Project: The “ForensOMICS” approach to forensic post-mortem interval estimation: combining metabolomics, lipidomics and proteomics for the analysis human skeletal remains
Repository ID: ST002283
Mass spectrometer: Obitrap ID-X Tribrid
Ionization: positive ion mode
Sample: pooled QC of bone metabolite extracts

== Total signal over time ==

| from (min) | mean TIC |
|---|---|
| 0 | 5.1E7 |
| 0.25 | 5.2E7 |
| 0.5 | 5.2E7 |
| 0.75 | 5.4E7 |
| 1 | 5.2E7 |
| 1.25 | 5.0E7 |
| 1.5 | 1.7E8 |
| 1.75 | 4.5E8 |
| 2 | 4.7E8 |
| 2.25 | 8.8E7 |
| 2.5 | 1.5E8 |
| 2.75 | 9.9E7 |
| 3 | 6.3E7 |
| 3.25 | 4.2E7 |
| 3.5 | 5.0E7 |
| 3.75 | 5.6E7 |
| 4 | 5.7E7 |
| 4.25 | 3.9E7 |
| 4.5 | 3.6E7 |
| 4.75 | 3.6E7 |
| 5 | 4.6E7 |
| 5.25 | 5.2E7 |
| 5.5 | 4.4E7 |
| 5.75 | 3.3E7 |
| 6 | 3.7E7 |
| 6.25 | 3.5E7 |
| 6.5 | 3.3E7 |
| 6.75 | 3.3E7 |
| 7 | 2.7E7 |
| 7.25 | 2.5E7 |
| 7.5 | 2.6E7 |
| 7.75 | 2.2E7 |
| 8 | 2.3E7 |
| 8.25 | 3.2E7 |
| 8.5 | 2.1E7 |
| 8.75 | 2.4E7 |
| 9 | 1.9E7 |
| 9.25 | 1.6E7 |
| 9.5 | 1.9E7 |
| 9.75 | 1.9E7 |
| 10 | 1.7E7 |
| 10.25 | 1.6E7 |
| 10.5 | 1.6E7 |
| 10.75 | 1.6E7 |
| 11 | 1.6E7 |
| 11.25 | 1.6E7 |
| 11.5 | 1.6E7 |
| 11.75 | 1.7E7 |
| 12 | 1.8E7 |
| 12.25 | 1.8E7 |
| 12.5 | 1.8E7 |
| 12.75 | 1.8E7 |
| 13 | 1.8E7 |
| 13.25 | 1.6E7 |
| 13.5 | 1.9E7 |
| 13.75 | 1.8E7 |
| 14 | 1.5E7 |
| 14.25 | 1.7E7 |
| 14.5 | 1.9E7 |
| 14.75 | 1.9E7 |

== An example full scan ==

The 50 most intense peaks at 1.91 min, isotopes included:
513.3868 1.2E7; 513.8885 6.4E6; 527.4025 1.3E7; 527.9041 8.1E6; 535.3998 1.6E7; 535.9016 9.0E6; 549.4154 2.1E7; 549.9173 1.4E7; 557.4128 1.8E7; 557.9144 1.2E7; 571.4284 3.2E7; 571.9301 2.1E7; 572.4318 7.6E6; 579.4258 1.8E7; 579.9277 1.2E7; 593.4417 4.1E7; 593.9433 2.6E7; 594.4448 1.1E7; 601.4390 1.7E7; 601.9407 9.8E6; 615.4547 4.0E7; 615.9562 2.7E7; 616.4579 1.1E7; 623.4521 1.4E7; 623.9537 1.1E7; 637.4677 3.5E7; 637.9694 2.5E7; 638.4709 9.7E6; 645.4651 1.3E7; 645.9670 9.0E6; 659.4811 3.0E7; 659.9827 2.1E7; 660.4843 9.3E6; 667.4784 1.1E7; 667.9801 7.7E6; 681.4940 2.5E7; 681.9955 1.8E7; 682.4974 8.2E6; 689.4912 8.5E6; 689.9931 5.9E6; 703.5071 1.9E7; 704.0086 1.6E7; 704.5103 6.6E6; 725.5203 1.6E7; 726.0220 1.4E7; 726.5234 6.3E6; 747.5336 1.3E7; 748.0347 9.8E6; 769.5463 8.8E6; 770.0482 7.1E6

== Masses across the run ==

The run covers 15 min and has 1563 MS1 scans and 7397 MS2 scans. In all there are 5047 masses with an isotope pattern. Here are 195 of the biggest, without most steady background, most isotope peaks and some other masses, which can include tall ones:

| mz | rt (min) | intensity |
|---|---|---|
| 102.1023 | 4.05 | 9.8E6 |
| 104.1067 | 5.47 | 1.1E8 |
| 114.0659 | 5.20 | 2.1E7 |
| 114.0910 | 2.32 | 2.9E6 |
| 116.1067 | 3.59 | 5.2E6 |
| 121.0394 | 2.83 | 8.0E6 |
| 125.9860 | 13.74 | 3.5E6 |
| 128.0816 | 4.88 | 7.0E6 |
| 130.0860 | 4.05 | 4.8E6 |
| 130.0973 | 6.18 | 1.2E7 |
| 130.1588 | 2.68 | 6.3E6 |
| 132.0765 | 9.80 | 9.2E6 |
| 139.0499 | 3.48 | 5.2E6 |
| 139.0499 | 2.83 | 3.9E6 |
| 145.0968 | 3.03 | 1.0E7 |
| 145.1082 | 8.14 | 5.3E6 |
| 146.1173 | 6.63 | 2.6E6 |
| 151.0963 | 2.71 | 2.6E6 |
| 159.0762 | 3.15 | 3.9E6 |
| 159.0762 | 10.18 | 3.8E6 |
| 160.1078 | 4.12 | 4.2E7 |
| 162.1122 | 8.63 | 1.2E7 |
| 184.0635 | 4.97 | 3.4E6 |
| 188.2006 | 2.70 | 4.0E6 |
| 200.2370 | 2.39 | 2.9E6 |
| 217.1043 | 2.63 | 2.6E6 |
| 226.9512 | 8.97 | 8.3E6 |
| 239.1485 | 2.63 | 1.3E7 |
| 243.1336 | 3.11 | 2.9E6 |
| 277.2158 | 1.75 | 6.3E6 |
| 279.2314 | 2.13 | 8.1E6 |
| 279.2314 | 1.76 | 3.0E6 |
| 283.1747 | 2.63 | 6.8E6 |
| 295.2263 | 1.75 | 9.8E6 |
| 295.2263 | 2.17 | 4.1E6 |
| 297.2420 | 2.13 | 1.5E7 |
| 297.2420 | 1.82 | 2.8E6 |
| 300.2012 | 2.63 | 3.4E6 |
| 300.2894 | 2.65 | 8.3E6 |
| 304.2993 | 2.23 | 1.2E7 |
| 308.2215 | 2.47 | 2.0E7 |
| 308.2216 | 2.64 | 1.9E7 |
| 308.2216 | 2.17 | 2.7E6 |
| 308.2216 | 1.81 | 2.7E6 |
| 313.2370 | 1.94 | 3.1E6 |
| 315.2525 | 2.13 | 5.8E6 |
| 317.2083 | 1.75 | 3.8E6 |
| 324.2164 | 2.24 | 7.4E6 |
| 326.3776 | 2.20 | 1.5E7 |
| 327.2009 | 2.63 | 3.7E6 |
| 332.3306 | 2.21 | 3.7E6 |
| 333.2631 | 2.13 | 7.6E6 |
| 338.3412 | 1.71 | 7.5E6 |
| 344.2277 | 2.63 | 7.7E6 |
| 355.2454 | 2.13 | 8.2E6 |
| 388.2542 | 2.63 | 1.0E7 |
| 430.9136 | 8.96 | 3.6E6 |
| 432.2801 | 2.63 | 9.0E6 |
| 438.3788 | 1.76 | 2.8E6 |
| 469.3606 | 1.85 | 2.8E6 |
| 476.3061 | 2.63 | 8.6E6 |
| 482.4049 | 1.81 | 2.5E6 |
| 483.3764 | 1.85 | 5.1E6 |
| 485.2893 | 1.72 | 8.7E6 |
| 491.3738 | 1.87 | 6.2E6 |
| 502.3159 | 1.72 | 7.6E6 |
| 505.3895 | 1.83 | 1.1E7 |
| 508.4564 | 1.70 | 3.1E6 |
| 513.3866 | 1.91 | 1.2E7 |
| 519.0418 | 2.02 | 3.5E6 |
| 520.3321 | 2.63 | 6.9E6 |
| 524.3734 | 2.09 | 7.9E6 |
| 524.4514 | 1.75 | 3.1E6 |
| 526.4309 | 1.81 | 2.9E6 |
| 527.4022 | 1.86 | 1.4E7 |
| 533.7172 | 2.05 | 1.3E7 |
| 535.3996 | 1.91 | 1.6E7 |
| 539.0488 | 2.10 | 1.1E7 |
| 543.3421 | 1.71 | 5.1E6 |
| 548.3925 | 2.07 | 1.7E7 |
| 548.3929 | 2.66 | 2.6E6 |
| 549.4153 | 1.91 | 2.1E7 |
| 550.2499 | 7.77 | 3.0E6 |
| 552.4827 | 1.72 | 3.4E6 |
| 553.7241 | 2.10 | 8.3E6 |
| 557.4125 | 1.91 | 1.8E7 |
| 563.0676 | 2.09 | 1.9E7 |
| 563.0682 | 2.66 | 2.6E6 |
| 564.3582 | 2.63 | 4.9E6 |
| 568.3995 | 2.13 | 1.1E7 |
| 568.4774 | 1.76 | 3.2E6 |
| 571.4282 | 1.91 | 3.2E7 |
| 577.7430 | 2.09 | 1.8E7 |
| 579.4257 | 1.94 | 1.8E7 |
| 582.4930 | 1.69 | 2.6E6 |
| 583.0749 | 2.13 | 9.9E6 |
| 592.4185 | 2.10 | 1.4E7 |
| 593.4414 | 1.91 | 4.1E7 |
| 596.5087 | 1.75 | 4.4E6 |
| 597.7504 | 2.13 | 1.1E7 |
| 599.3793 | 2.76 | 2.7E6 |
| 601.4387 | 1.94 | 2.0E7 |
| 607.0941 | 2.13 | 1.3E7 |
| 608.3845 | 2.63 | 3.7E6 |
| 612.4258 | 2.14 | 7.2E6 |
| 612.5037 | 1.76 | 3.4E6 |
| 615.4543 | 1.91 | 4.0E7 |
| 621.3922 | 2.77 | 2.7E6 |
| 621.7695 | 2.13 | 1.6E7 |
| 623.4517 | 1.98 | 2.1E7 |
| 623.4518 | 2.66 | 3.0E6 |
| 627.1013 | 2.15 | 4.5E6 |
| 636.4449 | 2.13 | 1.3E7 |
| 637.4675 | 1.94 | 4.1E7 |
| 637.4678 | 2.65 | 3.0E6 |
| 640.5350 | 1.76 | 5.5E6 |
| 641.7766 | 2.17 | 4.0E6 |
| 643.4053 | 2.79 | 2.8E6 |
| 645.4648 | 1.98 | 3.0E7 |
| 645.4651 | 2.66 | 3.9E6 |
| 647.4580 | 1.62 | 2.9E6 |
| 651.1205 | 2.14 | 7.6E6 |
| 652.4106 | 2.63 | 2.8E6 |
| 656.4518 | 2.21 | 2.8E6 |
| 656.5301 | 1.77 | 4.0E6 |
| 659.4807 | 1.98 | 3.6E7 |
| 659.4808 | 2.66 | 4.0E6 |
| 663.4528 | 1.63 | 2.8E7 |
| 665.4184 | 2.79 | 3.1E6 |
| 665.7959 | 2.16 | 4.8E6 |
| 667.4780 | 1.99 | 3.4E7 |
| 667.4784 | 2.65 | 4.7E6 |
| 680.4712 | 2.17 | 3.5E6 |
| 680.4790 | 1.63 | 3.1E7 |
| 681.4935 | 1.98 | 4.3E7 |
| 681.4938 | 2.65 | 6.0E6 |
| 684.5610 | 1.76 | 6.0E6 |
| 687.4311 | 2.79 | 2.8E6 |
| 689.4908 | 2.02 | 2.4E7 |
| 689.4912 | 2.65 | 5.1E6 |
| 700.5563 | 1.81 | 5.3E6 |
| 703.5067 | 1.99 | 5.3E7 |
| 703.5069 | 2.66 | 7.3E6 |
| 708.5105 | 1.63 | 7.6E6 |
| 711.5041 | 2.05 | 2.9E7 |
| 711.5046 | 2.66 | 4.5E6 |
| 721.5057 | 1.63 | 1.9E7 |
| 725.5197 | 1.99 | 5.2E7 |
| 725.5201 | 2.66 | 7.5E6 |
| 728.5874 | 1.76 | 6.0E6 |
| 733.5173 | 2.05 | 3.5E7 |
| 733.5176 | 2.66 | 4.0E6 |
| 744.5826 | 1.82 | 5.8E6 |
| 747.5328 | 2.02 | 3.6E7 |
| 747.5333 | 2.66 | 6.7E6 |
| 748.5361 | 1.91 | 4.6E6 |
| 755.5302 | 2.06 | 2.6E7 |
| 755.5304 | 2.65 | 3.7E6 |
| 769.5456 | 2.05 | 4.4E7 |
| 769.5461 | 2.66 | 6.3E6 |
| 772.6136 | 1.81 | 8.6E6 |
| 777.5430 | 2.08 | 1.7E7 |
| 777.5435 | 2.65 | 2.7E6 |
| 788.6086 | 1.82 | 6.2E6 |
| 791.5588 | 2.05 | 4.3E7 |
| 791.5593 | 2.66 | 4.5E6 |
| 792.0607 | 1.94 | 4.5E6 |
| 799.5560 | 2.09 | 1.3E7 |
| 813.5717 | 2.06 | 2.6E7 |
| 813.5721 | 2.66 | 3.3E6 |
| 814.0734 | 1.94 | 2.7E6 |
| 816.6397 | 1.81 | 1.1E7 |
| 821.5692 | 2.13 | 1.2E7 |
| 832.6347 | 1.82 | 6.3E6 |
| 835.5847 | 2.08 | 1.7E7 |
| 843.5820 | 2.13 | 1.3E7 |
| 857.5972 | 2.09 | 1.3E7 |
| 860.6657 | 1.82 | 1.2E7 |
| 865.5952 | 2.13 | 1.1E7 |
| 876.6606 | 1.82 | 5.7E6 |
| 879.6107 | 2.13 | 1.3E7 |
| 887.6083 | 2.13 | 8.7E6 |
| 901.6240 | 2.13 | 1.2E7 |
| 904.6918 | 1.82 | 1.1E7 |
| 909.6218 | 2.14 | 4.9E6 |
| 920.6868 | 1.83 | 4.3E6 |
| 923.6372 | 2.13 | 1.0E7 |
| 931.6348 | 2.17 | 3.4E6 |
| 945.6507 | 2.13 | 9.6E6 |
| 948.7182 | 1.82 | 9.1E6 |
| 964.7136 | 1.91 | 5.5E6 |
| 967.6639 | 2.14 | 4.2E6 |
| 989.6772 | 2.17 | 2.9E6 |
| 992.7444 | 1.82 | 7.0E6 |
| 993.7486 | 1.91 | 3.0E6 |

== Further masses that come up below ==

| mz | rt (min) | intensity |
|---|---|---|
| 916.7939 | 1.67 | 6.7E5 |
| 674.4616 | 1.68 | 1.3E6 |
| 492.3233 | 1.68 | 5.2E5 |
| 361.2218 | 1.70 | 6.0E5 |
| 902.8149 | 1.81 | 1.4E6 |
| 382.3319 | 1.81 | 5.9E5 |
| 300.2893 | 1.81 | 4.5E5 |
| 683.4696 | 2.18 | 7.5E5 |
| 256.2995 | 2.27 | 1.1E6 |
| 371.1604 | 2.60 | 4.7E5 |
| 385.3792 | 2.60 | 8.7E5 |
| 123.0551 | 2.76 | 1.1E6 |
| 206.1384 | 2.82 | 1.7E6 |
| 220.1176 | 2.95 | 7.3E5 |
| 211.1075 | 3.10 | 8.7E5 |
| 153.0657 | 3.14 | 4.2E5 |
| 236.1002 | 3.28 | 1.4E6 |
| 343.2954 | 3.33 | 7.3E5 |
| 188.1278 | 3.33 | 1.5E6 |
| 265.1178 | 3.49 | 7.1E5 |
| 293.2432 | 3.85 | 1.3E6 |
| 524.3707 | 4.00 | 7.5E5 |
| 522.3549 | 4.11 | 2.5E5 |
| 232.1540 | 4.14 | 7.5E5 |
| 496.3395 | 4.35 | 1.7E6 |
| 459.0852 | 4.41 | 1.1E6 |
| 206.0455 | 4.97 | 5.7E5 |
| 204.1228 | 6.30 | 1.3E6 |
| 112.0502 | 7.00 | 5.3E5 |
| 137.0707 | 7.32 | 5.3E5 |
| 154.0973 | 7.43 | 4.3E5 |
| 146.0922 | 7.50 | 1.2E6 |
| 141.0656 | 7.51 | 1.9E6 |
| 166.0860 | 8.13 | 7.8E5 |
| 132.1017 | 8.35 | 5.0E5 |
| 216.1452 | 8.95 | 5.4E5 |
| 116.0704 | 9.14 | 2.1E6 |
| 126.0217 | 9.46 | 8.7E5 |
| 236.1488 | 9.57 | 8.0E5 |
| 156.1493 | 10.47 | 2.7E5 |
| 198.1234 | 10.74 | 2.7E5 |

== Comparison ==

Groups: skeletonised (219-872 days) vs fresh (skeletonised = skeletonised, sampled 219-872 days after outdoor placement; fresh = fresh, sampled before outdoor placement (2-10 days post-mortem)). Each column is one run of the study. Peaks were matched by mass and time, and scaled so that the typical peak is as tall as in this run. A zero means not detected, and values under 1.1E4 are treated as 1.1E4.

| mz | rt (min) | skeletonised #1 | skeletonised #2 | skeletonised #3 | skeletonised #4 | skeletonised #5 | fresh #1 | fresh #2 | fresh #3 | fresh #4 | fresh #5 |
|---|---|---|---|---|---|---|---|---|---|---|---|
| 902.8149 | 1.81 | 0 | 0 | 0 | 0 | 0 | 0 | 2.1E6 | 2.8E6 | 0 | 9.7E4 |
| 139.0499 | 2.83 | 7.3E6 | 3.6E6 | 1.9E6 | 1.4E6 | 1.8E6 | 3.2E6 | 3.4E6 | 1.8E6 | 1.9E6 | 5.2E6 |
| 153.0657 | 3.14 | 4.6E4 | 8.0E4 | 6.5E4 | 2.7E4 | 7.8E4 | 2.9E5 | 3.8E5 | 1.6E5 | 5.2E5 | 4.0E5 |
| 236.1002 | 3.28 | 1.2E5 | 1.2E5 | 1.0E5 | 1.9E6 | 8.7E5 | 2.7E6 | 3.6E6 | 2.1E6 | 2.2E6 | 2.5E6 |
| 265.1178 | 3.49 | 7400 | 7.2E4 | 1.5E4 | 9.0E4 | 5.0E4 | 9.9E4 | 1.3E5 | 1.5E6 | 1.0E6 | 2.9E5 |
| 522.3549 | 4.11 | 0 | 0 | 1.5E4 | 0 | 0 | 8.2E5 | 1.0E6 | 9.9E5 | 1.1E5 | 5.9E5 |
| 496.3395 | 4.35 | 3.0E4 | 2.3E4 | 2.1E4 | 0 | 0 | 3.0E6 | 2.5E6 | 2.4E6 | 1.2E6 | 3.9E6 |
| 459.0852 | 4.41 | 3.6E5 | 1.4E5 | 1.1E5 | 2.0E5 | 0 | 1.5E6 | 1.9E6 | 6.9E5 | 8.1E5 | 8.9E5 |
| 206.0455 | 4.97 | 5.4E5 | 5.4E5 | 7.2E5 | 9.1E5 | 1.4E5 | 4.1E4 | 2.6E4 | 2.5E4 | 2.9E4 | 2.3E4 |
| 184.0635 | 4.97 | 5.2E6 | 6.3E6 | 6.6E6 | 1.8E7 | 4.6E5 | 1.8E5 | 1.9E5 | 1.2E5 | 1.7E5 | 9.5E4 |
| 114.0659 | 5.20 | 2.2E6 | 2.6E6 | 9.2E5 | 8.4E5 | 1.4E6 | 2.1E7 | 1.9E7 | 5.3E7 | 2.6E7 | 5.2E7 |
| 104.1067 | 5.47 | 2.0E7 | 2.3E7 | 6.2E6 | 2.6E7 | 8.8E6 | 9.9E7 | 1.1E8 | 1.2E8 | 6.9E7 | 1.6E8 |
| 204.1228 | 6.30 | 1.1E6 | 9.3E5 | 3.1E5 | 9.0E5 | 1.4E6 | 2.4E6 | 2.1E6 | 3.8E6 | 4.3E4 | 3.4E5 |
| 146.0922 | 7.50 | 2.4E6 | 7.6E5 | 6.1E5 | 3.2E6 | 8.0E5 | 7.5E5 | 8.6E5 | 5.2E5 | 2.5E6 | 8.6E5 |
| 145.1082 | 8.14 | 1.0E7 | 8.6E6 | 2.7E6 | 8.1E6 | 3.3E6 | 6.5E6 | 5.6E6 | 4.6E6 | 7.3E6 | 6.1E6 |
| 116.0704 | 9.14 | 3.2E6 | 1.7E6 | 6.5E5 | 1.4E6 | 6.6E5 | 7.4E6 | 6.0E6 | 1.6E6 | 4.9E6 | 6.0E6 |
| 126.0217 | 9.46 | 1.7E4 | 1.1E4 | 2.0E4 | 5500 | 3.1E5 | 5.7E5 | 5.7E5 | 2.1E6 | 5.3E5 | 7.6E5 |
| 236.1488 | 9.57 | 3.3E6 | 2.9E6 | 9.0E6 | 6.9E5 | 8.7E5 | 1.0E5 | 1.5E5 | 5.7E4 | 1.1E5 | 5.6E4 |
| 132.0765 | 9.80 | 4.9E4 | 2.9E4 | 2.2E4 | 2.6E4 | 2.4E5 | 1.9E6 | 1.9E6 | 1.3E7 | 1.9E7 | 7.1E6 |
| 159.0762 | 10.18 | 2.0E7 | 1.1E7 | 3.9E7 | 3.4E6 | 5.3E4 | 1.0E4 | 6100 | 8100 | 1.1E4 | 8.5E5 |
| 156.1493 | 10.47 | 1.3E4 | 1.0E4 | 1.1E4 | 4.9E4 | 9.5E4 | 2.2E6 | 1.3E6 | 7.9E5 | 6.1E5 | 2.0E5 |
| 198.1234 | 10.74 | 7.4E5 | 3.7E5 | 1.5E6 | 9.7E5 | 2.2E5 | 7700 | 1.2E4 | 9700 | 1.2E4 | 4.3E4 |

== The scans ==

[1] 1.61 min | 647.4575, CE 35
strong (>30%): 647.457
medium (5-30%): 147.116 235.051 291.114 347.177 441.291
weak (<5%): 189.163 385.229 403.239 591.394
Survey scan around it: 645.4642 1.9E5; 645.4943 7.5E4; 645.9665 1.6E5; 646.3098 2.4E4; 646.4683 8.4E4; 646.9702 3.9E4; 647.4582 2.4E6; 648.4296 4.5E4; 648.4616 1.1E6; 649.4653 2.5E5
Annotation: [M+H]+ of C42H63O3P; best candidate, uncertain: Irgafos 168, CC(C)(C)c1ccc(OP(Oc2ccc(C(C)(C)C)cc2C(C)(C)C)Oc2ccc(C(C)(C)C)cc2C(C)(C)C)c(C(C)(C)C)c1. Estimated probability 0.62. Class: Benzene and substituted derivatives.
Peak formulas, by exact mass:
  147.116 C11H15+
  189.163 C14H21+
  235.051 C12H12O3P+
  291.114 C16H20O3P+
  347.177 C20H28O3P+
  403.239 C24H36O3P+
  591.394 C38H56O3P+
  647.457 precursor
Candidates for C42H63O3P [M+H]+, with the chance of each:
  0.62 Irgafos 168, CC(C)(C)c1ccc(OP(Oc2ccc(C(C)(C)C)cc2C(C)(C)C)Oc2ccc(C(C)(C)C)cc2C(C)(C)C)c(C(C)(C)C)c1
  0.04 tris(3,5-ditert-butylphenyl) phosphite, CC(C)(C)c1cc(OP(Oc2cc(C(C)(C)C)cc(C(C)(C)C)c2)Oc2cc(C(C)(C)C)cc(C(C)(C)C)c2)cc(C(C)(C)C)c1
  0.34 not listed

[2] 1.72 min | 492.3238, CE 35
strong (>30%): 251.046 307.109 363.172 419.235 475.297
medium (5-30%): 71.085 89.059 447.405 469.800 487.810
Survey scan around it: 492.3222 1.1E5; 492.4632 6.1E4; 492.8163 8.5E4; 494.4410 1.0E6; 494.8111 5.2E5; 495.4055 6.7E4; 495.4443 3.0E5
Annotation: [M+NH4]+ of C28H43O4P; best candidate, uncertain: bis(2,4-ditert-butylphenyl) hydrogen phosphate, CC(C)(C)c1ccc(OP(=O)(O)Oc2ccc(C(C)(C)C)cc2C(C)(C)C)c(C(C)(C)C)c1. Estimated probability 0.69. The spectrum may be mixed.
Peak formulas, by exact mass:
  71.085 C5H11+
  251.046 C12H12O4P+
  307.109 C16H20O4P+
  363.172 C20H28O4P+
  475.297 C28H44O4P+
Candidates for C28H43O4P [M+NH4]+, with the chance of each:
  0.69 bis(2,4-ditert-butylphenyl) hydrogen phosphate, CC(C)(C)c1ccc(OP(=O)(O)Oc2ccc(C(C)(C)C)cc2C(C)(C)C)c(C(C)(C)C)c1
  0.31 not listed

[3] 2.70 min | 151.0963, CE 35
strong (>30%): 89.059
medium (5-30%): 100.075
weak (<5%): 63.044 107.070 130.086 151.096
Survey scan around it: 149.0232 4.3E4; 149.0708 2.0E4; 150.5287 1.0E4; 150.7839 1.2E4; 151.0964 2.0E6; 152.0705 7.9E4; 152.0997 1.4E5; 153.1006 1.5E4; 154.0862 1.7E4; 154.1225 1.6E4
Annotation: [M+H]+ of C6H14O4, probably Triethylene glycol, OCCOCCOCCO. Estimated probability 0.81. Class: Organooxygen compounds.
Peak formulas, by exact mass:
  89.059 C4H9O2+
  151.096 precursor
Candidates for C6H14O4 [M+H]+, with the chance of each:
  0.81 Triethylene glycol, OCCOCCOCCO
  0.19 not listed

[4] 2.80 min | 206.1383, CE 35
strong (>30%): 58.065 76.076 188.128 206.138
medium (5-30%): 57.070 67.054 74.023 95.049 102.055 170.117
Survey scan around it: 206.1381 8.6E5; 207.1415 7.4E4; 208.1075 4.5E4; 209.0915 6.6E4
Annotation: Neutral formula C9H19NO4 ([M+H]+); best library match Dexpanthenol, SMILES CC(C)(CO)C(O)C(=O)NCCCO.
Peak formulas, by exact mass:
  57.070 C4H9+
  58.065 C3H8N+
  67.054 C5H7+
  74.023 C2H4NO2+
  76.076 C3H10NO+
  95.049 C6H7O+
  102.055 C4H8NO2+
  170.117 C9H16NO2+
  188.128 C9H18NO3+
  206.138 precursor

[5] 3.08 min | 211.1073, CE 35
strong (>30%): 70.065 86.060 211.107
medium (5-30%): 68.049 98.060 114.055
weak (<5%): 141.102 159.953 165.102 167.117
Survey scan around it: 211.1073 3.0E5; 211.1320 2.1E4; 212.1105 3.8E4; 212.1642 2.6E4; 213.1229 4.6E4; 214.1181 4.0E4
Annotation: [M+H]+ of C10H14N2O3; a weak lead is Cyclic-Pro-hyp, O=C1C2CC(O)CN2C(=O)C2CCCN12 or something close to it. Estimated probability 0.59. Class: Carboxylic acids and derivatives.
Peak formulas, by exact mass:
  68.049 C4H6N+
  70.065 C4H8N+
  86.060 C4H8NO+
  98.060 C5H8NO+
  114.055 C5H8NO2+
  141.102 C7H13N2O+
  165.102 C9H13N2O+
  211.107 precursor

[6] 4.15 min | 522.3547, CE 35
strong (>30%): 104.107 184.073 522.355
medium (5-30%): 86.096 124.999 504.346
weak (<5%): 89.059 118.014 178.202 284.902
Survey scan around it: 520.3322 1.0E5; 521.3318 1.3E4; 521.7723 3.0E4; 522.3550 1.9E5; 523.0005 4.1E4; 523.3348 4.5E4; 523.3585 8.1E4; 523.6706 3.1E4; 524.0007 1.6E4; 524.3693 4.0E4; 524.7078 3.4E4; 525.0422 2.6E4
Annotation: Level 3: LPC 18:1 | C26H52NO7P | [M+H]+.
Peak formulas, by exact mass:
  86.096 C5H12N+
  104.107 C5H14NO+
  124.999 C2H6O4P+
  184.073 C5H15NO4P+
  522.355 precursor

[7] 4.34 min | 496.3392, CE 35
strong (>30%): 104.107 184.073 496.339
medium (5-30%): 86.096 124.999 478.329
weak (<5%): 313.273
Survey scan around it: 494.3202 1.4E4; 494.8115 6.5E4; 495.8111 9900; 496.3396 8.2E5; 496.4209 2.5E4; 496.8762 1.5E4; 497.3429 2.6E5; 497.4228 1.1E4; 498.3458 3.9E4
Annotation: Level 3: LPC 16:0 | C24H50NO7P | [M+H]+.
Peak formulas, by exact mass:
  86.096 C5H12N+
  104.107 C5H14NO+
  124.999 C2H6O4P+
  184.073 C5H15NO4P+
  478.329 C24H49NO6P+
  496.339 precursor

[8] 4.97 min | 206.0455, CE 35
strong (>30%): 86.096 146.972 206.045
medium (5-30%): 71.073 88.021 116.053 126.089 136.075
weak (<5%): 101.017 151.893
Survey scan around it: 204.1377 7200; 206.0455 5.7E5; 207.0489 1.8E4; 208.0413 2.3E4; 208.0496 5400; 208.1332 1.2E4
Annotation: [M+Na]+ of C5H13NO4S, probably choline sulfate, C[N+](C)(C)CCOS(=O)(=O)[O-]. Estimated probability 0.77.
Peak formulas, by exact mass:
  86.096 C5H12N+
  88.021 C3H6NS+
  126.089 C5H13NNaO+
  146.972 C2H4NaO4S+
  206.045 precursor
Candidates for C5H13NO4S [M+Na]+, with the chance of each:
  0.77 choline sulfate, C[N+](C)(C)CCOS(=O)(=O)[O-]
  0.23 not listed

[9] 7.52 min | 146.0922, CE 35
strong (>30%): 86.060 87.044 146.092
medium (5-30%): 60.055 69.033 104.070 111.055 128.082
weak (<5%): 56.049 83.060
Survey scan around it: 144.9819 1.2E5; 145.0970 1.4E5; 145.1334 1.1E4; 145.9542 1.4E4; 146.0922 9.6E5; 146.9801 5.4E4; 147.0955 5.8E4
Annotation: 4-guanidinobutanoic acid, C5H11N3O2, [M+H]+, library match (level 2). SMILES NC(N)=NCCCC(=O)O Stereochemistry is not determined. Compound class: Organic acids and derivatives > Carboxylic acids and derivatives.
Peak formulas, by exact mass:
  56.049 C3H6N+
  69.033 C4H5O+
  83.060 C4H7N2+
  86.060 C4H8NO+
  87.044 C4H7O2+
  104.070 C4H10NO2+
  111.055 C5H7N2O+
  128.082 C5H10N3O+
  146.092 precursor

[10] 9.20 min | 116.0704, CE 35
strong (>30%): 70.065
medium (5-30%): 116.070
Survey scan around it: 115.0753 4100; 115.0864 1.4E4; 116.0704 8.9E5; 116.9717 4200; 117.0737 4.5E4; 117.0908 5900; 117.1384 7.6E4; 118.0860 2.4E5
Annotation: [M+H]+ of C5H9NO2, probably Proline, O=C(O)C1CCCN1. This scan alone may not settle the call. Estimated probability 0.76.
Peak formulas, by exact mass:
  70.065 C4H8N+ pyrrolinium (proline/pyrrolidine immonium)
  116.070 precursor
Candidates for C5H9NO2 [M+H]+, with the chance of each:
  0.76 Proline, O=C(O)C1CCCN1
  0.24 not listed

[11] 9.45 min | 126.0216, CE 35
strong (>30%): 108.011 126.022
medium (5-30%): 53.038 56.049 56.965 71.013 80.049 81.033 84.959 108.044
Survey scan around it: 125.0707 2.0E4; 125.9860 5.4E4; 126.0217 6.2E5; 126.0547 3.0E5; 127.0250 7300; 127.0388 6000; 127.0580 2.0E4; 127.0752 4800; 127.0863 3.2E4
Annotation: [M+H]+ of C2H7NO3S, probably Taurine, NCCS(=O)(=O)O.

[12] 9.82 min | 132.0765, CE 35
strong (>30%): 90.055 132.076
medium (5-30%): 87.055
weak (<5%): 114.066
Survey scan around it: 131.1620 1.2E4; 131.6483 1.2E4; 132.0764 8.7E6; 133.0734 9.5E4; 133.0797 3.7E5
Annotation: Neutral formula C4H9N3O2 ([M+H]+); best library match Creatine, SMILES CN(CC(=O)O)C(=N)N. (Carboxylic acids and derivatives).
Peak formulas, by exact mass:
  87.055 C3H7N2O+
  90.055 C3H8NO2+
  114.066 C4H8N3O+
  132.076 precursor

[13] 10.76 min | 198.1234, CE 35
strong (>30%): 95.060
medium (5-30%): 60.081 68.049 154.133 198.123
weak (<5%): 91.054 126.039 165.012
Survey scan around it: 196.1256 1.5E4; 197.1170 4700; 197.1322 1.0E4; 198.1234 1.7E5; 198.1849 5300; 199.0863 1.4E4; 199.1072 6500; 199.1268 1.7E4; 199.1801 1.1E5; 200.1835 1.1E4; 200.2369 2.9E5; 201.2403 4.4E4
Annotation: [M+H]+ of C9H15N3O2, probably Hercynine, C[N+](C)(C)C(Cc1cnc[nH]1)C(=O)[O-]. Estimated probability 0.71. Class: Carboxylic acids and derivatives.
Peak formulas, by exact mass:
  60.081 C3H10N+ protonated trimethylamine
  68.049 C4H6N+
  95.060 C5H7N2+
  154.133 C8H16N3+
  198.123 precursor
Candidates for C9H15N3O2 [M+H]+, with the chance of each:
  0.71 Hercynine, C[N+](C)(C)C(Cc1cnc[nH]1)C(=O)[O-]
  0.29 not listed

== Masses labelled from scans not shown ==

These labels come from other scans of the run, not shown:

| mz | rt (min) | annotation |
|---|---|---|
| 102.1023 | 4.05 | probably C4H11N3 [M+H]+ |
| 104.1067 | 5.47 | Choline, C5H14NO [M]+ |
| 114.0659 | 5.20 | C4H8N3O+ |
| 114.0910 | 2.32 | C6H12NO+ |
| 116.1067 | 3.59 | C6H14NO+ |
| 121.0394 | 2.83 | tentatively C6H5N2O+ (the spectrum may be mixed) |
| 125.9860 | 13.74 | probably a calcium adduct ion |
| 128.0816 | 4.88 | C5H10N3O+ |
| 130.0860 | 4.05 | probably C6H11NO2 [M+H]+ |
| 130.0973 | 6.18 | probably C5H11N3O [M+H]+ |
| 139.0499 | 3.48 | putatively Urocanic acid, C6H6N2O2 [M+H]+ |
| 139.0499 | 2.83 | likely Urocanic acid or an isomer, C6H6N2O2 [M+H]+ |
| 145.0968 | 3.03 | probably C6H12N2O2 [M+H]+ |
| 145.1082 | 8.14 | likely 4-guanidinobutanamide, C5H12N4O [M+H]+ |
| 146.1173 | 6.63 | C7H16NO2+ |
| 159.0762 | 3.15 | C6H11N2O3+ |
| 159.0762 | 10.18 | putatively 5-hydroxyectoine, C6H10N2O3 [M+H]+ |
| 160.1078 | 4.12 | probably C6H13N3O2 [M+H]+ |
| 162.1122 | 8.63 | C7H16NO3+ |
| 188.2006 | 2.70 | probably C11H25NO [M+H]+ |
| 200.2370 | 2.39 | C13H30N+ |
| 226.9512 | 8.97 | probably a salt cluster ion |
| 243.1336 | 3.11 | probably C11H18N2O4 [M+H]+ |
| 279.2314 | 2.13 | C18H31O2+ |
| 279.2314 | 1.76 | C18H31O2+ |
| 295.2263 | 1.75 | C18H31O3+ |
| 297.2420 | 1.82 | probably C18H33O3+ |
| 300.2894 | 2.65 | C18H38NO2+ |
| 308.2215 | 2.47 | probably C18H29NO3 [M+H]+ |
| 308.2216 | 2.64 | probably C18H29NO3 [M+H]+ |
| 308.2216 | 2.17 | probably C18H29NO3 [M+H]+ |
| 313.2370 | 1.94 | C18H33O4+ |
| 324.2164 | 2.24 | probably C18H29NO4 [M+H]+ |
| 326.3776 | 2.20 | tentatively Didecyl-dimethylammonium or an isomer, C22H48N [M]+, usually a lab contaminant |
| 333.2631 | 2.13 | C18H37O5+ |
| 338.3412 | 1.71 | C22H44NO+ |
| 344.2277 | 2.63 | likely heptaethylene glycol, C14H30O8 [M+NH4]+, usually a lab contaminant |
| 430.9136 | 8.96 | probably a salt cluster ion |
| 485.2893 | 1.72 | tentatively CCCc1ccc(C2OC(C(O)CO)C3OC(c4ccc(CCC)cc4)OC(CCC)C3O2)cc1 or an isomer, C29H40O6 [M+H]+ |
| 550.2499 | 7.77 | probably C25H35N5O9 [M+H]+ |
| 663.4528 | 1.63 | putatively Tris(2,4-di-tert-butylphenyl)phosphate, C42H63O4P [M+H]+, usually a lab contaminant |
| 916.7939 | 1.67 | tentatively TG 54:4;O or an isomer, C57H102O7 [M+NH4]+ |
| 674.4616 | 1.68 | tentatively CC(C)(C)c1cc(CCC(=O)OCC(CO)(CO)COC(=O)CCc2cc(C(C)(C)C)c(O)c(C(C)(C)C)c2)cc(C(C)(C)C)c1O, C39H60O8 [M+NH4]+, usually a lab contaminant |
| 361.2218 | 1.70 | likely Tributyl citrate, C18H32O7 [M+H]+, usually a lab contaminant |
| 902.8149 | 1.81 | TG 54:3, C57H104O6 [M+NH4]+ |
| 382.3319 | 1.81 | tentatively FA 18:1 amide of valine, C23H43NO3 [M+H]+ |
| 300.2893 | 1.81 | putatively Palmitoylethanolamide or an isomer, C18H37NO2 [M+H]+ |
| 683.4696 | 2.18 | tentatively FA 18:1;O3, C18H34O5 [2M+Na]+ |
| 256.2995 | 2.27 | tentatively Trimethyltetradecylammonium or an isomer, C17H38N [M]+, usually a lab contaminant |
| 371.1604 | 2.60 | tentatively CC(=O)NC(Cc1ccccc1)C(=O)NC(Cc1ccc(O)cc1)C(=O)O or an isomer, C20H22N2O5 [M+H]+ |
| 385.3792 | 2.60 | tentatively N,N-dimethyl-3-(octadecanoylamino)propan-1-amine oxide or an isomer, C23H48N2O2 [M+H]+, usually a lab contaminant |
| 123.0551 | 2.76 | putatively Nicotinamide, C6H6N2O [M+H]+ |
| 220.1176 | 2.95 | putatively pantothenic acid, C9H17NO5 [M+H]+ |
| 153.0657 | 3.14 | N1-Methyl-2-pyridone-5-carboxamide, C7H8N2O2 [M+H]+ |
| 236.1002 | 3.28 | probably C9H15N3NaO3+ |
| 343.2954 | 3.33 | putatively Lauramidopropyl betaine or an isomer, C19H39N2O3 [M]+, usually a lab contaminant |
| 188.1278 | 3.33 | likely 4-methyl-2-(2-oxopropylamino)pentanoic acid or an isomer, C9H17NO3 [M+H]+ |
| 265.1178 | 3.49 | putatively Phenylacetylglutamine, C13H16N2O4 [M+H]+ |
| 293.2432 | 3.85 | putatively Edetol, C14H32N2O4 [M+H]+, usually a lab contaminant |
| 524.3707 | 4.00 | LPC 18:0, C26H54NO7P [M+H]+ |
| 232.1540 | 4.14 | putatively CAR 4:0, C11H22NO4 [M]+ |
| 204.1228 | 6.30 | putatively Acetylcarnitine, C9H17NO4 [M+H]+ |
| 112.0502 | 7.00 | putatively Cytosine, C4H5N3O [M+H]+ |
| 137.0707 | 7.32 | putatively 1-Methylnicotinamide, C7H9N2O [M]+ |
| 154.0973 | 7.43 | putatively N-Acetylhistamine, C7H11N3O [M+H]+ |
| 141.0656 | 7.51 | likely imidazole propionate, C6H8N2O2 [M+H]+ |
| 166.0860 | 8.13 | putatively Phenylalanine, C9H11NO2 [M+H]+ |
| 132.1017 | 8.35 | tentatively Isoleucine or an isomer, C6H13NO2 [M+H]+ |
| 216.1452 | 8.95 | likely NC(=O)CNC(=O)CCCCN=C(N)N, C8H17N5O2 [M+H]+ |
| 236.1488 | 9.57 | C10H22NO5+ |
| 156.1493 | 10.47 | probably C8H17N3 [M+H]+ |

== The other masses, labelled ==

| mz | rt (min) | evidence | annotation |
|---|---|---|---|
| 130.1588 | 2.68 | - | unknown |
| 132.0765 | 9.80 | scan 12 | putatively Creatine, C4H9N3O2 [M+H]+ |
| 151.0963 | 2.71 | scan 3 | likely Triethylene glycol, C6H14O4 [M+H]+, usually a lab contaminant |
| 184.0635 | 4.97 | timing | probably [M+H]+ of the molecule that gives 206.0455 (likely choline sulfate) |
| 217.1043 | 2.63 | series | probably a PEG-type polymer or detergent, in a series 44.026 Da apart in neutral mass |
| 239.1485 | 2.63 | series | probably a PEG-type polymer or detergent, in a series 44.026 Da apart in neutral mass |
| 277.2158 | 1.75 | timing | probably [M+H-H2O]+ of the molecule that gives 295.2263 (C18H30O3) |
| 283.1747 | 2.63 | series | probably a PEG-type polymer or detergent, in a series 44.026 Da apart in neutral mass |
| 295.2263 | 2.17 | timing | probably [M+H-2H2O]+ of the molecule that gives 683.4696 (tentatively FA 18:1;O3) |
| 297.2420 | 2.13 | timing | probably [M+H-2H2O]+ of the molecule that gives 333.2631 (C18H36O5) |
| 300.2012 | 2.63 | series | probably a PEG-type polymer or detergent, in a series 44.026 Da apart in neutral mass |
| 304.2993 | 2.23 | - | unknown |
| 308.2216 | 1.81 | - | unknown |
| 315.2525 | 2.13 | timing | probably [M+H-H2O]+ of the molecule that gives 333.2631 (C18H36O5) |
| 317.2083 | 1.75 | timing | probably [M+Na]+ of the molecule that gives 295.2263 (C18H30O3) |
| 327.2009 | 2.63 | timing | probably [M+H]+ of the molecule that gives 344.2277 (likely heptaethylene glycol), usually a lab contaminant |
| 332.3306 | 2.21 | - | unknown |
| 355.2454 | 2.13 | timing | probably [M+Na]+ of the molecule that gives 333.2631 (C18H36O5) |
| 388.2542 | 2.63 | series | probably a PEG-type polymer or detergent, in a series 44.026 Da apart in neutral mass |
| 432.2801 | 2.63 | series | probably a PEG-type polymer or detergent, in a series 44.026 Da apart in neutral mass |
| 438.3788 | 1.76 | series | probably a PEG-type polymer or detergent, in a series 44.026 Da apart in neutral mass |
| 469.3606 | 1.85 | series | probably a PEG-type polymer or detergent, in a series 44.026 Da apart in neutral mass |
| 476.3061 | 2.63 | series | probably a PEG-type polymer or detergent, in a series 44.026 Da apart in neutral mass |
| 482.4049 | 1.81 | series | probably a PEG-type polymer or detergent, in a series 44.026 Da apart in neutral mass |
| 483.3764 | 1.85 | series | probably a PEG-type polymer or detergent, in a series 44.026 Da apart in neutral mass |
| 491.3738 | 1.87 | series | probably a PEG-type polymer or detergent, in a series 44.026 Da apart in neutral mass |
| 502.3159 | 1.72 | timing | probably [M+NH4]+ of the molecule that gives 485.2893 (C29H40O6) |
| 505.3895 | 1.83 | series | probably a PEG-type polymer or detergent, in a series 44.026 Da apart in neutral mass |
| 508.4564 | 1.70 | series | probably a PEG-type polymer or detergent, in a series 44.026 Da apart in neutral mass |
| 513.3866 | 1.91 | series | probably a PEG-type polymer or detergent, in a series 44.026 Da apart in neutral mass |
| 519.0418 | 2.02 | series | probably a PEG-type polymer or detergent, in a series 44.026 Da apart in neutral mass |
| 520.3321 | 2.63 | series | probably a PEG-type polymer or detergent, in a series 44.026 Da apart in neutral mass |
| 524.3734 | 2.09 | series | probably a PEG-type polymer or detergent, in a series 44.026 Da apart in neutral mass |
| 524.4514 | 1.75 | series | probably a PEG-type polymer or detergent, in a series 44.026 Da apart in neutral mass |
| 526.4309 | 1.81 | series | probably a PEG-type polymer or detergent, in a series 44.026 Da apart in neutral mass |
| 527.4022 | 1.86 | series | probably a PEG-type polymer or detergent, in a series 44.026 Da apart in neutral mass |
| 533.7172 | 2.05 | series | probably a PEG-type polymer or detergent, in a series 44.026 Da apart in neutral mass |
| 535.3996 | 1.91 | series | probably a PEG-type polymer or detergent, in a series 44.026 Da apart in neutral mass |
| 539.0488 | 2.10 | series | probably a PEG-type polymer or detergent, in a series 44.026 Da apart in neutral mass |
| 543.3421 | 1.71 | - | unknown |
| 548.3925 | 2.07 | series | probably a PEG-type polymer or detergent, in a series 44.026 Da apart in neutral mass |
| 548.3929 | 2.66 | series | probably a PEG-type polymer or detergent, in a series 44.026 Da apart in neutral mass |
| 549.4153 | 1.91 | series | probably a PEG-type polymer or detergent, in a series 44.026 Da apart in neutral mass |
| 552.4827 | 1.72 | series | probably a PEG-type polymer or detergent, in a series 44.026 Da apart in neutral mass |
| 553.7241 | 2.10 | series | probably a PEG-type polymer or detergent, in a series 44.026 Da apart in neutral mass |
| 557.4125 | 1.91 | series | probably a PEG-type polymer or detergent, in a series 44.026 Da apart in neutral mass |
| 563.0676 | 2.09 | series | probably a PEG-type polymer or detergent, in a series 44.026 Da apart in neutral mass |
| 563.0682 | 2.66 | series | probably a PEG-type polymer or detergent, in a series 44.026 Da apart in neutral mass |
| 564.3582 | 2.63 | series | probably a PEG-type polymer or detergent, in a series 44.026 Da apart in neutral mass |
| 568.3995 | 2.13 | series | probably a PEG-type polymer or detergent, in a series 44.026 Da apart in neutral mass |
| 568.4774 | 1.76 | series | probably a PEG-type polymer or detergent, in a series 44.026 Da apart in neutral mass |
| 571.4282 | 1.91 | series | probably a PEG-type polymer or detergent, in a series 44.026 Da apart in neutral mass |
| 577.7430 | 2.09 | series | probably a PEG-type polymer or detergent, in a series 44.026 Da apart in neutral mass |
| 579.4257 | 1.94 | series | probably a PEG-type polymer or detergent, in a series 44.026 Da apart in neutral mass |
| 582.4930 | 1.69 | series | probably a PEG-type polymer or detergent, in a series 44.026 Da apart in neutral mass |
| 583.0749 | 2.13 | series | probably a PEG-type polymer or detergent, in a series 44.026 Da apart in neutral mass |
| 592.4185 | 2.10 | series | probably a PEG-type polymer or detergent, in a series 44.026 Da apart in neutral mass |
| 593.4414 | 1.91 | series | probably a PEG-type polymer or detergent, in a series 44.026 Da apart in neutral mass |
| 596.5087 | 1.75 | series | probably a PEG-type polymer or detergent, in a series 44.026 Da apart in neutral mass |
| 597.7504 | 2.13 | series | probably a PEG-type polymer or detergent, in a series 44.026 Da apart in neutral mass |
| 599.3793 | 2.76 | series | probably a PEG-type polymer or detergent, in a series 44.026 Da apart in neutral mass |
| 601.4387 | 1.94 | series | probably a PEG-type polymer or detergent, in a series 44.026 Da apart in neutral mass |
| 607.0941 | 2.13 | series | probably a PEG-type polymer or detergent, in a series 44.026 Da apart in neutral mass |
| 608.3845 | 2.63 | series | probably a PEG-type polymer or detergent, in a series 44.026 Da apart in neutral mass |
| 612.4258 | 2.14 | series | probably a PEG-type polymer or detergent, in a series 44.026 Da apart in neutral mass |
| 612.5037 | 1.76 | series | probably a PEG-type polymer or detergent, in a series 44.026 Da apart in neutral mass |
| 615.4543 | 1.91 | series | probably a PEG-type polymer or detergent, in a series 44.026 Da apart in neutral mass |
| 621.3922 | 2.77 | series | probably a PEG-type polymer or detergent, in a series 44.026 Da apart in neutral mass |
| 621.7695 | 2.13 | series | probably a PEG-type polymer or detergent, in a series 44.026 Da apart in neutral mass |
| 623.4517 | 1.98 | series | probably a PEG-type polymer or detergent, in a series 44.026 Da apart in neutral mass |
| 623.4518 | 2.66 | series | probably a PEG-type polymer or detergent, in a series 44.026 Da apart in neutral mass |
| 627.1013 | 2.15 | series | probably a PEG-type polymer or detergent, in a series 44.026 Da apart in neutral mass |
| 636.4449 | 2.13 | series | probably a PEG-type polymer or detergent, in a series 44.026 Da apart in neutral mass |
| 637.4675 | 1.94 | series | probably a PEG-type polymer or detergent, in a series 44.026 Da apart in neutral mass |
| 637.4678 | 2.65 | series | probably a PEG-type polymer or detergent, in a series 44.026 Da apart in neutral mass |
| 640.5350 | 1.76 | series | probably a PEG-type polymer or detergent, in a series 44.026 Da apart in neutral mass |
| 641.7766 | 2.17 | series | probably a PEG-type polymer or detergent, in a series 44.026 Da apart in neutral mass |
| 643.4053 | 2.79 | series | probably a PEG-type polymer or detergent, in a series 44.026 Da apart in neutral mass |
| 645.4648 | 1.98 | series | probably a PEG-type polymer or detergent, in a series 44.026 Da apart in neutral mass |
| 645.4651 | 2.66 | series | probably a PEG-type polymer or detergent, in a series 44.026 Da apart in neutral mass |
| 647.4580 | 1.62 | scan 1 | tentatively Irgafos 168, C42H63O3P [M+H]+, usually a lab contaminant |
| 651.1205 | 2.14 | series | probably a PEG-type polymer or detergent, in a series 44.026 Da apart in neutral mass |
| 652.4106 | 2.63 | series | probably a PEG-type polymer or detergent, in a series 44.026 Da apart in neutral mass |
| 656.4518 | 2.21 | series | probably a PEG-type polymer or detergent, in a series 44.026 Da apart in neutral mass |
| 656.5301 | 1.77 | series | probably a PEG-type polymer or detergent, in a series 44.026 Da apart in neutral mass |
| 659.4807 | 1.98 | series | probably a PEG-type polymer or detergent, in a series 44.026 Da apart in neutral mass |
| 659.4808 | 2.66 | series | probably a PEG-type polymer or detergent, in a series 44.026 Da apart in neutral mass |
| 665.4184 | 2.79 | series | probably a PEG-type polymer or detergent, in a series 44.026 Da apart in neutral mass |
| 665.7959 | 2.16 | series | probably a PEG-type polymer or detergent, in a series 44.026 Da apart in neutral mass |
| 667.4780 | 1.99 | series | probably a PEG-type polymer or detergent, in a series 44.026 Da apart in neutral mass |
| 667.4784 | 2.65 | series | probably a PEG-type polymer or detergent, in a series 44.026 Da apart in neutral mass |
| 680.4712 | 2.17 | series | probably a PEG-type polymer or detergent, in a series 44.026 Da apart in neutral mass |
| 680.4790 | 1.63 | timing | probably [M+NH4]+ of the molecule that gives 663.4528 (putatively Tris(2,4-di-tert-butylphenyl)phosphate), usually a lab contaminant |
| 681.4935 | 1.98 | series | probably a PEG-type polymer or detergent, in a series 44.026 Da apart in neutral mass |
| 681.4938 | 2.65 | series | probably a PEG-type polymer or detergent, in a series 44.026 Da apart in neutral mass |
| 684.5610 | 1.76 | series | probably a PEG-type polymer or detergent, in a series 44.026 Da apart in neutral mass |
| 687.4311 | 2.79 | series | probably a PEG-type polymer or detergent, in a series 44.026 Da apart in neutral mass |
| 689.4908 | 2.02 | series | probably a PEG-type polymer or detergent, in a series 44.026 Da apart in neutral mass |
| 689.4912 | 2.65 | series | probably a PEG-type polymer or detergent, in a series 44.026 Da apart in neutral mass |
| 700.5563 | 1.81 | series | probably a PEG-type polymer or detergent, in a series 44.026 Da apart in neutral mass |
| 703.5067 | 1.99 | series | probably a PEG-type polymer or detergent, in a series 44.026 Da apart in neutral mass |
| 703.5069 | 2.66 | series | probably a PEG-type polymer or detergent, in a series 44.026 Da apart in neutral mass |
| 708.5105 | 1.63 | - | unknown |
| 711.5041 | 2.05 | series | probably a PEG-type polymer or detergent, in a series 44.026 Da apart in neutral mass |
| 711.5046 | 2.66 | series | probably a PEG-type polymer or detergent, in a series 44.026 Da apart in neutral mass |
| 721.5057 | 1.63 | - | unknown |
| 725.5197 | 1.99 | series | probably a PEG-type polymer or detergent, in a series 44.026 Da apart in neutral mass |
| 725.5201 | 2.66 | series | probably a PEG-type polymer or detergent, in a series 44.026 Da apart in neutral mass |
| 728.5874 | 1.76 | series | probably a PEG-type polymer or detergent, in a series 44.026 Da apart in neutral mass |
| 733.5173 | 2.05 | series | probably a PEG-type polymer or detergent, in a series 44.026 Da apart in neutral mass |
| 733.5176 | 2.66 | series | probably a PEG-type polymer or detergent, in a series 44.026 Da apart in neutral mass |
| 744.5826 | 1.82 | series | probably a PEG-type polymer or detergent, in a series 44.026 Da apart in neutral mass |
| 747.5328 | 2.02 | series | probably a PEG-type polymer or detergent, in a series 44.026 Da apart in neutral mass |
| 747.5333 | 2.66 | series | probably a PEG-type polymer or detergent, in a series 44.026 Da apart in neutral mass |
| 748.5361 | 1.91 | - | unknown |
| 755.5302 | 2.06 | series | probably a PEG-type polymer or detergent, in a series 44.026 Da apart in neutral mass |
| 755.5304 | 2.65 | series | probably a PEG-type polymer or detergent, in a series 44.026 Da apart in neutral mass |
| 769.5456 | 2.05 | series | probably a PEG-type polymer or detergent, in a series 44.026 Da apart in neutral mass |
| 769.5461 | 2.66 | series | probably a PEG-type polymer or detergent, in a series 44.026 Da apart in neutral mass |
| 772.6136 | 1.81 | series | probably a PEG-type polymer or detergent, in a series 44.026 Da apart in neutral mass |
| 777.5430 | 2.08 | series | probably a PEG-type polymer or detergent, in a series 44.026 Da apart in neutral mass |
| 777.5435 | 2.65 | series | probably a PEG-type polymer or detergent, in a series 44.026 Da apart in neutral mass |
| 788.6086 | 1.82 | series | probably a PEG-type polymer or detergent, in a series 44.026 Da apart in neutral mass |
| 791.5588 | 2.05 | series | probably a PEG-type polymer or detergent, in a series 44.026 Da apart in neutral mass |
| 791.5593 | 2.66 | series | probably a PEG-type polymer or detergent, in a series 44.026 Da apart in neutral mass |
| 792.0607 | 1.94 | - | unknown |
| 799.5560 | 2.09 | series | probably a PEG-type polymer or detergent, in a series 44.026 Da apart in neutral mass |
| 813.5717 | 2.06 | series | probably a PEG-type polymer or detergent, in a series 44.026 Da apart in neutral mass |
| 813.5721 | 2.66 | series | probably a PEG-type polymer or detergent, in a series 44.026 Da apart in neutral mass |
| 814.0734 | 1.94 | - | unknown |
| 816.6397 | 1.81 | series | probably a PEG-type polymer or detergent, in a series 44.026 Da apart in neutral mass |
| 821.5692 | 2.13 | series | probably a PEG-type polymer or detergent, in a series 44.026 Da apart in neutral mass |
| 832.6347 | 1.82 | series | probably a PEG-type polymer or detergent, in a series 44.026 Da apart in neutral mass |
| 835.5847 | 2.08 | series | probably a PEG-type polymer or detergent, in a series 44.026 Da apart in neutral mass |
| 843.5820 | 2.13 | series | probably a PEG-type polymer or detergent, in a series 44.026 Da apart in neutral mass |
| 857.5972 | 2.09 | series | probably a PEG-type polymer or detergent, in a series 44.026 Da apart in neutral mass |
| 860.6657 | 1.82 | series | probably a PEG-type polymer or detergent, in a series 44.026 Da apart in neutral mass |
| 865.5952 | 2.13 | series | probably a PEG-type polymer or detergent, in a series 44.026 Da apart in neutral mass |
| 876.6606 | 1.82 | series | probably a PEG-type polymer or detergent, in a series 44.026 Da apart in neutral mass |
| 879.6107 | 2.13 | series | probably a PEG-type polymer or detergent, in a series 44.026 Da apart in neutral mass |
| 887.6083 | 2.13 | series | probably a PEG-type polymer or detergent, in a series 44.026 Da apart in neutral mass |
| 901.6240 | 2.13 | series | probably a PEG-type polymer or detergent, in a series 44.026 Da apart in neutral mass |
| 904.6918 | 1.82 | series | probably a PEG-type polymer or detergent, in a series 44.026 Da apart in neutral mass |
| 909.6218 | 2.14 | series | probably a PEG-type polymer or detergent, in a series 44.026 Da apart in neutral mass |
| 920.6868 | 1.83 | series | probably a PEG-type polymer or detergent, in a series 44.026 Da apart in neutral mass |
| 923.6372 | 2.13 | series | probably a PEG-type polymer or detergent, in a series 44.026 Da apart in neutral mass |
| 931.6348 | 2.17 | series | probably a PEG-type polymer or detergent, in a series 44.026 Da apart in neutral mass |
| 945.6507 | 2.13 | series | probably a PEG-type polymer or detergent, in a series 44.026 Da apart in neutral mass |
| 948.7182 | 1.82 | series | probably a PEG-type polymer or detergent, in a series 44.026 Da apart in neutral mass |
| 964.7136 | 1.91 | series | probably a PEG-type polymer or detergent, in a series 44.026 Da apart in neutral mass |
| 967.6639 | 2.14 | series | probably a PEG-type polymer or detergent, in a series 44.026 Da apart in neutral mass |
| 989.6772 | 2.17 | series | probably a PEG-type polymer or detergent, in a series 44.026 Da apart in neutral mass |
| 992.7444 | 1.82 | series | probably a PEG-type polymer or detergent, in a series 44.026 Da apart in neutral mass |
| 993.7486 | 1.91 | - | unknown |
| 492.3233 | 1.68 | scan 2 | tentatively bis(2,4-ditert-butylphenyl) hydrogen phosphate, C28H43O4P [M+NH4]+ (the spectrum may be mixed), usually a lab contaminant |
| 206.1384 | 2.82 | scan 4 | putatively Dexpanthenol, C9H19NO4 [M+H]+ |
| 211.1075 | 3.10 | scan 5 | tentatively Cyclic-Pro-hyp or an isomer, C10H14N2O3 [M+H]+ |
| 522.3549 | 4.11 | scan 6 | LPC 18:1, C26H52NO7P [M+H]+ |
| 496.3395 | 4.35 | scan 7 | LPC 16:0, C24H50NO7P [M+H]+ |
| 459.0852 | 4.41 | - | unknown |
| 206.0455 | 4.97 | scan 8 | likely choline sulfate, C5H13NO4S [M+Na]+ |
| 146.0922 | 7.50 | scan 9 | putatively 4-guanidinobutanoic acid, C5H11N3O2 [M+H]+ |
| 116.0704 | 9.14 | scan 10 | likely Proline, C5H9NO2 [M+H]+ |
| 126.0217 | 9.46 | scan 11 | likely Taurine, C2H7NO3S [M+H]+ |
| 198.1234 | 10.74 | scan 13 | likely Hercynine, C9H15N3O2 [M+H]+ |

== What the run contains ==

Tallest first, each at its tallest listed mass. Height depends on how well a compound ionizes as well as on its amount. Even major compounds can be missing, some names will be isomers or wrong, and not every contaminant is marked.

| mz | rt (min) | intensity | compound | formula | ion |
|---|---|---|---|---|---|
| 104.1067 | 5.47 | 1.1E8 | Choline | C5H14NO | [M]+ |
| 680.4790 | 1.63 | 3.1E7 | putatively Tris(2,4-di-tert-butylphenyl)phosphate, usually a lab contaminant | C42H63O4P | probably [M+NH4]+ |
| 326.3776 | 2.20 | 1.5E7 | tentatively Didecyl-dimethylammonium or an isomer, usually a lab contaminant | C22H48N | [M]+ |
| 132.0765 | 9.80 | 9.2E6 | putatively Creatine | C4H9N3O2 | [M+H]+ |
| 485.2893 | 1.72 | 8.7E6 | tentatively CCCc1ccc(C2OC(C(O)CO)C3OC(c4ccc(CCC)cc4)OC(CCC)C3O2)cc1 or an isomer | C29H40O6 | [M+H]+ |
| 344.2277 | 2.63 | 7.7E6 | likely heptaethylene glycol, usually a lab contaminant | C14H30O8 | [M+NH4]+ |
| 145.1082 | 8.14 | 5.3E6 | likely 4-guanidinobutanamide | C5H12N4O | [M+H]+ |
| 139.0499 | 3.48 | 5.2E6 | putatively Urocanic acid | C6H6N2O2 | [M+H]+ |
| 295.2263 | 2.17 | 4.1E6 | tentatively FA 18:1;O3 | C18H34O5 | probably [M+H-2H2O]+ |
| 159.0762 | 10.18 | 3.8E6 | putatively 5-hydroxyectoine | C6H10N2O3 | [M+H]+ |
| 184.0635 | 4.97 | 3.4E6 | likely choline sulfate | C5H13NO4S | probably [M+H]+ |
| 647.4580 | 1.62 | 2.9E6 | tentatively Irgafos 168, usually a lab contaminant | C42H63O3P | [M+H]+ |
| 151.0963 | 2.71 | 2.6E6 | likely Triethylene glycol, usually a lab contaminant | C6H14O4 | [M+H]+ |
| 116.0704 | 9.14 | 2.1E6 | likely Proline | C5H9NO2 | [M+H]+ |
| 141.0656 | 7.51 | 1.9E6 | likely imidazole propionate | C6H8N2O2 | [M+H]+ |
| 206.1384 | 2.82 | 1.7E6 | putatively Dexpanthenol | C9H19NO4 | [M+H]+ |
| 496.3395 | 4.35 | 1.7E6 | LPC 16:0 | C24H50NO7P | [M+H]+ |
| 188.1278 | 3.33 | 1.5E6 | likely 4-methyl-2-(2-oxopropylamino)pentanoic acid or an isomer | C9H17NO3 | [M+H]+ |
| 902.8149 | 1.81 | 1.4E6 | TG 54:3 | C57H104O6 | [M+NH4]+ |
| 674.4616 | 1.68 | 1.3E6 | tentatively CC(C)(C)c1cc(CCC(=O)OCC(CO)(CO)COC(=O)CCc2cc(C(C)(C)C)c(O)c(C(C)(C)C)c2)cc(C(C)(C)C)c1O, usually a lab contaminant | C39H60O8 | [M+NH4]+ |
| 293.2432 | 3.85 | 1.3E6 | putatively Edetol, usually a lab contaminant | C14H32N2O4 | [M+H]+ |
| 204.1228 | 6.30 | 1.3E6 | putatively Acetylcarnitine | C9H17NO4 | [M+H]+ |
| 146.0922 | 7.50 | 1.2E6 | putatively 4-guanidinobutanoic acid | C5H11N3O2 | [M+H]+ |
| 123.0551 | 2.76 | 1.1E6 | putatively Nicotinamide | C6H6N2O | [M+H]+ |
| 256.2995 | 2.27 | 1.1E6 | tentatively Trimethyltetradecylammonium or an isomer, usually a lab contaminant | C17H38N | [M]+ |
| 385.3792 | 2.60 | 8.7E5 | tentatively N,N-dimethyl-3-(octadecanoylamino)propan-1-amine oxide or an isomer, usually a lab contaminant | C23H48N2O2 | [M+H]+ |
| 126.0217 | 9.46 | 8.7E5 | likely Taurine | C2H7NO3S | [M+H]+ |
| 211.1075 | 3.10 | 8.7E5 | tentatively Cyclic-Pro-hyp or an isomer | C10H14N2O3 | [M+H]+ |
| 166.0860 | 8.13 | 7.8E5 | putatively Phenylalanine | C9H11NO2 | [M+H]+ |
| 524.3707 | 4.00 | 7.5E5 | LPC 18:0 | C26H54NO7P | [M+H]+ |
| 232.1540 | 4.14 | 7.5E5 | putatively CAR 4:0 | C11H22NO4 | [M]+ |
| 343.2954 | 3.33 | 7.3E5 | putatively Lauramidopropyl betaine or an isomer, usually a lab contaminant | C19H39N2O3 | [M]+ |
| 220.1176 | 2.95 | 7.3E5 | putatively pantothenic acid | C9H17NO5 | [M+H]+ |
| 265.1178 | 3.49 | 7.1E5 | putatively Phenylacetylglutamine | C13H16N2O4 | [M+H]+ |
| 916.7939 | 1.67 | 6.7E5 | tentatively TG 54:4;O or an isomer | C57H102O7 | [M+NH4]+ |
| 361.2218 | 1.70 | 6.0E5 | likely Tributyl citrate, usually a lab contaminant | C18H32O7 | [M+H]+ |
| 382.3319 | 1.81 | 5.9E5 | tentatively FA 18:1 amide of valine | C23H43NO3 | [M+H]+ |
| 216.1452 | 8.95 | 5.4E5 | likely NC(=O)CNC(=O)CCCCN=C(N)N | C8H17N5O2 | [M+H]+ |
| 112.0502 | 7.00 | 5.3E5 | putatively Cytosine | C4H5N3O | [M+H]+ |
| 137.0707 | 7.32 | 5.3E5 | putatively 1-Methylnicotinamide | C7H9N2O | [M]+ |
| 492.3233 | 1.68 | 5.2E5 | tentatively bis(2,4-ditert-butylphenyl) hydrogen phosphate (the spectrum may be mixed), usually a lab contaminant | C28H43O4P | [M+NH4]+ |
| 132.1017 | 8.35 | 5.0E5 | tentatively Isoleucine or an isomer | C6H13NO2 | [M+H]+ |
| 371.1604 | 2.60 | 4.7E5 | tentatively CC(=O)NC(Cc1ccccc1)C(=O)NC(Cc1ccc(O)cc1)C(=O)O or an isomer | C20H22N2O5 | [M+H]+ |
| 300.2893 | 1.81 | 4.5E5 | putatively Palmitoylethanolamide or an isomer | C18H37NO2 | [M+H]+ |
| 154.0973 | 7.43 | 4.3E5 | putatively N-Acetylhistamine | C7H11N3O | [M+H]+ |

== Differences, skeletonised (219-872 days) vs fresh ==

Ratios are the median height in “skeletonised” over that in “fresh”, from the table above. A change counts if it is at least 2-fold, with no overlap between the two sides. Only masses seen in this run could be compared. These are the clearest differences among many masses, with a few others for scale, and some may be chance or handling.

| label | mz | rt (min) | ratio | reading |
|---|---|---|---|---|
| putatively 5-hydroxyectoine, C6H10N2O3 [M+H]+ | 159.0762 | 10.18 | over 1000 | no clear change |
| likely Hercynine, C9H15N3O2 [M+H]+ | 198.1234 | 10.74 | 62 | higher in skeletonised |
| probably [M+H]+ of the molecule that gives 206.0455 (likely choline sulfate) | 184.0635 | 4.97 | 37 | higher in skeletonised |
| C10H22NO5+ | 236.1488 | 9.57 | 29 | higher in skeletonised |
| likely choline sulfate, C5H13NO4S [M+Na]+ | 206.0455 | 4.97 | 21 | higher in skeletonised |
| likely 4-guanidinobutanamide, C5H12N4O [M+H]+ | 145.1082 | 8.14 | 1.3 | no clear change |
| putatively 4-guanidinobutanoic acid, C5H11N3O2 [M+H]+ | 146.0922 | 7.50 | 0.93 | no clear change |
| likely Urocanic acid or an isomer, C6H6N2O2 [M+H]+ | 139.0499 | 2.83 | 0.59 | no clear change |
| putatively Acetylcarnitine, C9H17NO4 [M+H]+ | 204.1228 | 6.30 | 0.44 | no clear change |
| likely Proline, C5H9NO2 [M+H]+ | 116.0704 | 9.14 | 0.23 | no clear change |
| Choline, C5H14NO [M]+ | 104.1067 | 5.47 | 0.18 | lower in skeletonised |
| putatively Phenylacetylglutamine, C13H16N2O4 [M+H]+ | 265.1178 | 3.49 | 0.17 | lower in skeletonised |
| N1-Methyl-2-pyridone-5-carboxamide, C7H8N2O2 [M+H]+ | 153.0657 | 3.14 | 0.17 | lower in skeletonised |
| unknown | 459.0852 | 4.41 | 0.16 | lower in skeletonised |
| TG 54:3, C57H104O6 [M+NH4]+ | 902.8149 | 1.81 | under 0.11 | no clear change |
| C4H8N3O+ | 114.0659 | 5.20 | 0.054 | lower in skeletonised |
| probably C9H15N3NaO3+ | 236.1002 | 3.28 | 0.048 | lower in skeletonised |
| likely Taurine, C2H7NO3S [M+H]+ | 126.0217 | 9.46 | 0.03 | lower in skeletonised |
| probably C8H17N3 [M+H]+ | 156.1493 | 10.47 | 0.016 | lower in skeletonised |
| LPC 18:1, C26H52NO7P [M+H]+ | 522.3549 | 4.11 | under 0.013 | lower in skeletonised |
| LPC 16:0, C24H50NO7P [M+H]+ | 496.3395 | 4.35 | 0.0084 | lower in skeletonised |
| putatively Creatine, C4H9N3O2 [M+H]+ | 132.0765 | 9.80 | 0.0041 | lower in skeletonised |